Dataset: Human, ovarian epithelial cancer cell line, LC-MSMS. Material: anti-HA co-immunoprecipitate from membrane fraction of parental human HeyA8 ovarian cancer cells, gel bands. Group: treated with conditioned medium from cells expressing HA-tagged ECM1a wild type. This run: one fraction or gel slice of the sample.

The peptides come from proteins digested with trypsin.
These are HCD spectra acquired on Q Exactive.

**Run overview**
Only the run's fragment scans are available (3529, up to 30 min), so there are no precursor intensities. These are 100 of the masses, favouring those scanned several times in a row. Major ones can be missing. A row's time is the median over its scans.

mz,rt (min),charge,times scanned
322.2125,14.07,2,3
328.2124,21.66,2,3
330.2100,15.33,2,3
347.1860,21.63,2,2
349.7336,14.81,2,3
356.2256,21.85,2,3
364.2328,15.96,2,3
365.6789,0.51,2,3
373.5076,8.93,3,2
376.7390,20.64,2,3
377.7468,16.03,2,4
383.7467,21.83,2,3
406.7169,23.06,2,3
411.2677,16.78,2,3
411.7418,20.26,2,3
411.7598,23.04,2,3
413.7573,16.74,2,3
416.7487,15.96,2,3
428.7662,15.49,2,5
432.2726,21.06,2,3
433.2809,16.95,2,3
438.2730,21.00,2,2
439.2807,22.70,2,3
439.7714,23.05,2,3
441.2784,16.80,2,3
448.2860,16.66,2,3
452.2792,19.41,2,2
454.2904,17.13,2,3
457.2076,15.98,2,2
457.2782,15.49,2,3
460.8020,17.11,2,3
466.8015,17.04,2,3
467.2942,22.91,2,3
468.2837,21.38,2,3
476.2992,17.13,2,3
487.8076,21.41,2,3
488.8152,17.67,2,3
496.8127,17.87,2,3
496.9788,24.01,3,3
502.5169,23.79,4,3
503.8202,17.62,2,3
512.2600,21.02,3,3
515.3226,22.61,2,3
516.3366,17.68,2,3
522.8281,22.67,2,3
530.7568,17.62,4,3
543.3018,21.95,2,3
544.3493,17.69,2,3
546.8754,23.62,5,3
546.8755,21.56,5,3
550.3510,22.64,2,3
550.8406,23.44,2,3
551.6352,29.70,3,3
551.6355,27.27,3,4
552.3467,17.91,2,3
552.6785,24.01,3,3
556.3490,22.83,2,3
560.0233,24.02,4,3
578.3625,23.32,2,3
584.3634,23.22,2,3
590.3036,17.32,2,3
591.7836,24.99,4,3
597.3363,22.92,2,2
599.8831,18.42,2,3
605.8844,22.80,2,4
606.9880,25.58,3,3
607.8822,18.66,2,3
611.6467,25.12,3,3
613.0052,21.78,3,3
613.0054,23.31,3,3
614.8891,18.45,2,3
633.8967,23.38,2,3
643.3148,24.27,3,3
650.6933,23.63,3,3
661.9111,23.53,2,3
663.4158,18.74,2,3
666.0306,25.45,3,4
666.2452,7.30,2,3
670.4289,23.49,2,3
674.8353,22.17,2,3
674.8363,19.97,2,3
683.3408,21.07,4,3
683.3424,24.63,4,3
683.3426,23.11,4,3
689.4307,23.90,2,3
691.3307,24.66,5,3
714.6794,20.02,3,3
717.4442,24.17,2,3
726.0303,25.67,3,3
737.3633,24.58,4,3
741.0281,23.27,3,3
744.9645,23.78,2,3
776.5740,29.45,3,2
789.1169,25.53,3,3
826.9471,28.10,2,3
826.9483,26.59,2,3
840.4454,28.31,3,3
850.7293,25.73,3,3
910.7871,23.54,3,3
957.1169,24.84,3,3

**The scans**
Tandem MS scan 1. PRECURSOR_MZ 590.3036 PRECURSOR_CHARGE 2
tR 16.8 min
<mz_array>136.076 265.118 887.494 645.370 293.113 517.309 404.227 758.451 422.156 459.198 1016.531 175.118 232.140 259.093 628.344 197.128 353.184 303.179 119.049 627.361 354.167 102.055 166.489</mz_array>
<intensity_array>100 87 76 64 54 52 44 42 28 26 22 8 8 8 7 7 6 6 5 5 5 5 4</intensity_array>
Peptide: YEELQITAGR (near certain, 99%)
Annotation: 136.076: immonium Y | 265.118: a2 | 887.494: y8 | 645.370: y6 | 293.113: b2 | 517.309: y5 | 404.227: y4 | 758.451: y7 | 422.156: b3 | 1016.531: y9 | 175.118: y1 | 232.140: y2 | 259.093: int(EE) | 628.344: y6-NH3 | 303.179: y3 | 627.361: y6-H2O | 102.055: immonium E

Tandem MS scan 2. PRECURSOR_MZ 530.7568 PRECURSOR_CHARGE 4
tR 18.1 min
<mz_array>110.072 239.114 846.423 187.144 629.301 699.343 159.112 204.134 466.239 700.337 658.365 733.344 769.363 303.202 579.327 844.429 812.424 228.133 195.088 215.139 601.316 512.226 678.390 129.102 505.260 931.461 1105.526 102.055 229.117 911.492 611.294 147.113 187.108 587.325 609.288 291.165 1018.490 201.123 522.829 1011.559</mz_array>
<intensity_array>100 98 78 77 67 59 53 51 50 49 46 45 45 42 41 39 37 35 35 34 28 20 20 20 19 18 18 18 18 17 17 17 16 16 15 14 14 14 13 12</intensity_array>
Peptide: HTFSGVASVESSSGEAFHVGK (near certain, 99%)
Annotation: 110.072: immonium H | 239.114: b2 | 629.301: b6 | 204.134: y2 | 466.239: y9 2+ | 700.337: b7 | 658.365: y6 | 769.363: b8-H2O | 303.202: y3 | 844.429: y8 | 228.133: int(GVA) | 512.226: b5-H2O | 129.102: y1-H2O | 931.461: y9 | 1105.526: y11 | 102.055: immonium E | 229.117: int(VE) | 611.294: b6-H2O | 147.113: y1 | 187.108: y2-NH3 | 587.325: y5 | 1018.490: y10 | 201.123: int(VE-CO)

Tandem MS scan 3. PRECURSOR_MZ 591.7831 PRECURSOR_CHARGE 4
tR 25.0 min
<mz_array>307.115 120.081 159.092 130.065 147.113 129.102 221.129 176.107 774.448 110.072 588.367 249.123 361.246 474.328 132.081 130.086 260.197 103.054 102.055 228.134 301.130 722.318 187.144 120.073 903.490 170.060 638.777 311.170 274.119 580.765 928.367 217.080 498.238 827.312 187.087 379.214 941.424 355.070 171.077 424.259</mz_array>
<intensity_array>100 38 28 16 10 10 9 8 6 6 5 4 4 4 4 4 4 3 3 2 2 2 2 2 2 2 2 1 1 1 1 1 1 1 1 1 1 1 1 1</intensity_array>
Peptide: FTDDDKTDHLSWEWNLTIK (very likely, 90%)
Annotation: 120.081: immonium F | 159.092: immonium W | 147.113: y1 | 129.102: y1-H2O | 221.129: a2 | 774.448: y6 | 110.072: immonium H | 588.367: y5 | 249.123: b2 | 361.246: y3 | 474.328: y4 | 130.086: y1-NH3 | 260.197: y2 | 102.055: immonium E | 228.134: int(NL) | 301.130: int(WN) | 722.318: b12-H2O 2+ | 903.490: y7 | 274.119: int(SW) | 217.080: int(TD) | 379.214: y6-NH3 2+

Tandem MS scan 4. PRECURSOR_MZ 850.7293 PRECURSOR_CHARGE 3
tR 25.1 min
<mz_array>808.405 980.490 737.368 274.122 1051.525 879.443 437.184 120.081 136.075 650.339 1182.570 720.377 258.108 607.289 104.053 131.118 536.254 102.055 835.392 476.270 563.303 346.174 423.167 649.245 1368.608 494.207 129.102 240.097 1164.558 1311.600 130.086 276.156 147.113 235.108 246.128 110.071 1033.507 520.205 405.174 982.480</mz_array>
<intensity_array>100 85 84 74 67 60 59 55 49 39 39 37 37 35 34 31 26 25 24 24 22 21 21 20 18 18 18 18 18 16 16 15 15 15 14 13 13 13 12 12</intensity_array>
Peptide: LC(+57.02)YVALDFEQEMATAASSSSLEK (near certain, 99%)
Annotation: 808.405: y8 | 980.490: y10 | 737.368: y7 | 274.122: b2 | 1051.525: y11 | 879.443: y9 | 437.184: b3 | 120.081: immonium F | 136.075: immonium Y | 650.339: y6 | 1182.570: y12 | 720.377: b6 | 258.108: int(EQ) | 607.289: b5 | 104.053: immonium M | 536.254: b4 | 102.055: immonium E | 835.392: b7 | 476.270: y4 | 563.303: y5 | 423.167: int(C(+57.02)YV) | 1368.608: b11 | 494.207: int(C(+57.02)YVA) | 129.102: y1-H2O | 240.097: int(EQ-H2O) | 1164.558: y12-H2O | 1311.600: y13 | 130.086: y1-NH3 | 276.156: y2 | 147.113: y1 | 246.128: a2 | 1033.507: y11-H2O | 520.205: int(DFEQ) | 405.174: int(FEQ) | 982.480: b8

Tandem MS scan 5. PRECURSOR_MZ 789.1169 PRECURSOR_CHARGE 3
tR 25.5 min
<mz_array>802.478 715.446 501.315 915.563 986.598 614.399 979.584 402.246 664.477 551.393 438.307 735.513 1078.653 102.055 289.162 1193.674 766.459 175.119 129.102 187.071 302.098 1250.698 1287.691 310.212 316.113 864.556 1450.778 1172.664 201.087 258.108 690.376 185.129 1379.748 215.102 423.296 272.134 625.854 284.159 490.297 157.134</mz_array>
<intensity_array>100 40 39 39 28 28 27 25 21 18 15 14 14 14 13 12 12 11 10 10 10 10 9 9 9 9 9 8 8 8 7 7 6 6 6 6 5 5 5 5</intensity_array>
Peptide: KPLVIIAEDVDGEALSTLVLNR (near certain, 99%)
Annotation: 802.478: y7 | 715.446: y6 | 501.315: y4 | 915.563: y8 | 986.598: y9 | 614.399: y5 | 979.584: b9 | 402.246: y3 | 664.477: b6 | 551.393: b5 | 438.307: b4 | 735.513: b7 | 1078.653: b10 | 102.055: immonium E | 289.162: y2 | 1193.674: b11 | 175.119: y1 | 187.071: int(GE) | 302.098: int(DGE) | 1250.698: b12 | 1287.691: y12 | 310.212: int(PLV) | 316.113: int(AED) | 864.556: b8 | 1450.778: b14 | 1172.664: y11 | 201.087: int(AE) | 258.108: int(GEA) | 690.376: b13 2+ | 185.129: int(IA) | 1379.748: b13 | 215.102: int(DV) | 423.296: int(PLVI) | 272.134: y2-NH3 | 625.854: b12 2+ | 490.297: b9 2+ | 157.134: int(IA-CO)

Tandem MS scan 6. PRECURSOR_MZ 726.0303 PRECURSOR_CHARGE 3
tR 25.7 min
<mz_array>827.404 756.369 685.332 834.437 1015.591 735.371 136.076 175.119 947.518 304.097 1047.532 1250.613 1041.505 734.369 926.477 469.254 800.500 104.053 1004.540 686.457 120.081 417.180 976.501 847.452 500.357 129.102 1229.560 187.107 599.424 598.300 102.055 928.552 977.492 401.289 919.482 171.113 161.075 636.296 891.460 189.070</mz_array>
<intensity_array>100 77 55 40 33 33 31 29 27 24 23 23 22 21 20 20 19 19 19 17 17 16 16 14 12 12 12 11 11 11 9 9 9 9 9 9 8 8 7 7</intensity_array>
Peptide: AGYTDKVVIGMDVAASEFFR (near certain, 99%)
Annotation: 827.404: y7 | 756.369: y6 | 685.332: y5 | 834.437: b8 | 735.371: b7 | 136.076: immonium Y | 175.119: y1 | 947.518: b9 | 304.097: int(GMD) | 1250.613: b12 | 1041.505: y9 | 926.477: y8 | 469.254: y3 | 104.053: immonium M | 1004.540: b10 | 120.081: immonium F | 417.180: int(IGMD) | 1229.560: y11 | 598.300: y4 | 102.055: immonium E | 171.113: int(IG) | 161.075: int(GM-CO) | 636.296: b6 | 189.070: int(GM)

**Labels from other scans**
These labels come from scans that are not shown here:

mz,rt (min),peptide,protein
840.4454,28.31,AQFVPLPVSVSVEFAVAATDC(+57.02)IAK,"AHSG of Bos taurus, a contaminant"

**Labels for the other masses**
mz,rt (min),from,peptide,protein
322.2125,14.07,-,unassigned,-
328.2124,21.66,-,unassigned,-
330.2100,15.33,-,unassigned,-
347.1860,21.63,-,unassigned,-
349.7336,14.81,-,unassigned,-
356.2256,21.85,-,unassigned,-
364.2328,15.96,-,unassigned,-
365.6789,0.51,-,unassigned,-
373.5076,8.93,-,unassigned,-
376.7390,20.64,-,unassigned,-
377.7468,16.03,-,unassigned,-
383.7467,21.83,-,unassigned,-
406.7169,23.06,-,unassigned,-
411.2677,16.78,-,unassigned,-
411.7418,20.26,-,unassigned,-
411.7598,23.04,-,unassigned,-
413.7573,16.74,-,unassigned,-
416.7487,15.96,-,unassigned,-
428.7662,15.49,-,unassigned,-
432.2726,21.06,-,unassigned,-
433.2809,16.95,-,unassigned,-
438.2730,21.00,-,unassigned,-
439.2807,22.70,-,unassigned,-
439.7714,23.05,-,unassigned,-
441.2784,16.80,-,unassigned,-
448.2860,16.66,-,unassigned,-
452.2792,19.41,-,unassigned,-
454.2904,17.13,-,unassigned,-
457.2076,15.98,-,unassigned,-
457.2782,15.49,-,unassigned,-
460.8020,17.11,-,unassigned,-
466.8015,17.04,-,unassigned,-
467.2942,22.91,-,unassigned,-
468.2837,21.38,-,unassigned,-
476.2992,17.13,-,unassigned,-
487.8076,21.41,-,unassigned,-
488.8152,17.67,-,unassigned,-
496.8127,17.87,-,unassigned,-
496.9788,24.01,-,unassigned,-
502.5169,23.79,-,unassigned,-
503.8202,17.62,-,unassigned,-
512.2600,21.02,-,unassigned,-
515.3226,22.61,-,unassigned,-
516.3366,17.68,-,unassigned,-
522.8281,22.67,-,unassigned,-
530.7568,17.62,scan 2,HTFSGVASVESSSGEAFHVGK,"AHSG of Bos taurus, a contaminant"
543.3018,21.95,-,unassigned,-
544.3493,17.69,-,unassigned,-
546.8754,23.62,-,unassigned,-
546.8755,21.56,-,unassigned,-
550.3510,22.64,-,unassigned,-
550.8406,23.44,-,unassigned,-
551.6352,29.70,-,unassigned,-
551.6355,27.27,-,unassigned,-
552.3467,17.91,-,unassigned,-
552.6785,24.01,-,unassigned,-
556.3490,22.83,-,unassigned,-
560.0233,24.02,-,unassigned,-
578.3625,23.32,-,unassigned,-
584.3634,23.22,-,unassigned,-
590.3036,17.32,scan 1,YEELQITAGR,"KRT1 (or a close relative), a contaminant"
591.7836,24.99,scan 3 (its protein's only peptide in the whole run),FTDDDKTDHLSWEWNLTIK,ARHGDIA (rests on one peptide)
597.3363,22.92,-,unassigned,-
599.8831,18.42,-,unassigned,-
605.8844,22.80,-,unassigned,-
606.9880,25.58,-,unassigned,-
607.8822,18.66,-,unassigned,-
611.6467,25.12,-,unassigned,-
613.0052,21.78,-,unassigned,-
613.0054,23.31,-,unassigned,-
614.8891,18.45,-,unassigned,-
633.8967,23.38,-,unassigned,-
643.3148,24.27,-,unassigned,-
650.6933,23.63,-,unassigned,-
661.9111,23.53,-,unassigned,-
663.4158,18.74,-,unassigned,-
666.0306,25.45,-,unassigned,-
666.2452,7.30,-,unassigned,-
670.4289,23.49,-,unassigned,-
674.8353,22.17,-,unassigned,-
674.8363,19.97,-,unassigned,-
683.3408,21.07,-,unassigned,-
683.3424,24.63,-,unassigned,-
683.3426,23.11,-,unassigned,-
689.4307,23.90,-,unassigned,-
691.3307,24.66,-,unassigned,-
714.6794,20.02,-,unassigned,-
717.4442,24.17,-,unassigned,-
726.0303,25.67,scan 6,AGYTDKVVIGMDVAASEFFR,ENO1
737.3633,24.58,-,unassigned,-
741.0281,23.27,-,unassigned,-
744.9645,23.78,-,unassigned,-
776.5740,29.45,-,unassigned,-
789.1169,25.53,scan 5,KPLVIIAEDVDGEALSTLVLNR,HSPD1
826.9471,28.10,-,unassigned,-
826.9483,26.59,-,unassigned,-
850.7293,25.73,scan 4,LC(+57.02)YVALDFEQEMATAASSSSLEK,ACTG1 (or a close relative)
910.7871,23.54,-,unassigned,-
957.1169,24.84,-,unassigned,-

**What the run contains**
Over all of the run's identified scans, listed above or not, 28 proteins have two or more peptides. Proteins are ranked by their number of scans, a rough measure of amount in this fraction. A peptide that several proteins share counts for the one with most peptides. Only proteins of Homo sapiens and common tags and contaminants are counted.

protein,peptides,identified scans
"Alpha-2-HS-glycoprotein (AHSG, P12763, Bos taurus), a common contaminant",3,32
"Elongation factor 1-alpha 1 (EEF1A1, P68104) (or a close relative)",2,30
"Trypsin (P00761, Sus scrofa), a common contaminant",9,27
"Keratin, type II cytoskeletal 1 (KRT1, P04264), a common contaminant",19,26
"Albumin (ALB, P02769, Bos taurus), a common contaminant",8,19
"Keratin, type I cytoskeletal 9 (KRT9, P35527), a common contaminant",16,18
"Heat shock protein HSP 90-beta (HSP90AB1, P08238)",4,16
"Keratin, type II cytoskeletal 2 epidermal (KRT2, P35908), a common contaminant",13,14
"Glyceraldehyde-3-phosphate dehydrogenase (GAPDH, P04406)",4,13
"Keratin, type I cytoskeletal 10 (KRT10, P13645), a common contaminant",10,11
"60 kDa heat shock protein, mitochondrial (HSPD1, P10809)",3,7
"Tubulin alpha-1A chain (TUBA1A, Q71U36) (or a close relative)",2,7
"Alpha-enolase (ENO1, P06733)",4,6
"Elongation factor 2 (EEF2, P13639)",4,5
"Actin, cytoplasmic 2 (ACTG1, P63261) (or a close relative)",2,5
"Heterogeneous nuclear ribonucleoproteins C1/C2 (HNRNPC, P07910)",4,4
"Keratin, type II cytoskeletal 5 (KRT5, P13647), a common contaminant",4,4
"Dermcidin (DCD, P81605), a common contaminant",4,4
"Hornerin (HRNR, Q86YZ3), a common contaminant",4,4
"Transketolase (TKT, P29401)",2,4
"Endoplasmin (HSP90B1, P14625)",2,4
"Keratin, type II cytoskeletal 6A (KRT6A, P02538) (or a close relative), a common contaminant",3,3
"Pyruvate kinase PKM (PKM, P14618)",2,3
"Alpha-2-macroglobulin (A2M, Q7SIH1, Bos taurus), a common contaminant",2,3
"Albumin (ALB, P02768)",2,2
"Heterogeneous nuclear ribonucleoprotein A1 (HNRNPA1, P09651) (or a close relative)",2,2
"Protein S100-A8 (S100A8, P05109)",2,2
"Desmoglein-1 (DSG1, Q02413), a common contaminant",2,2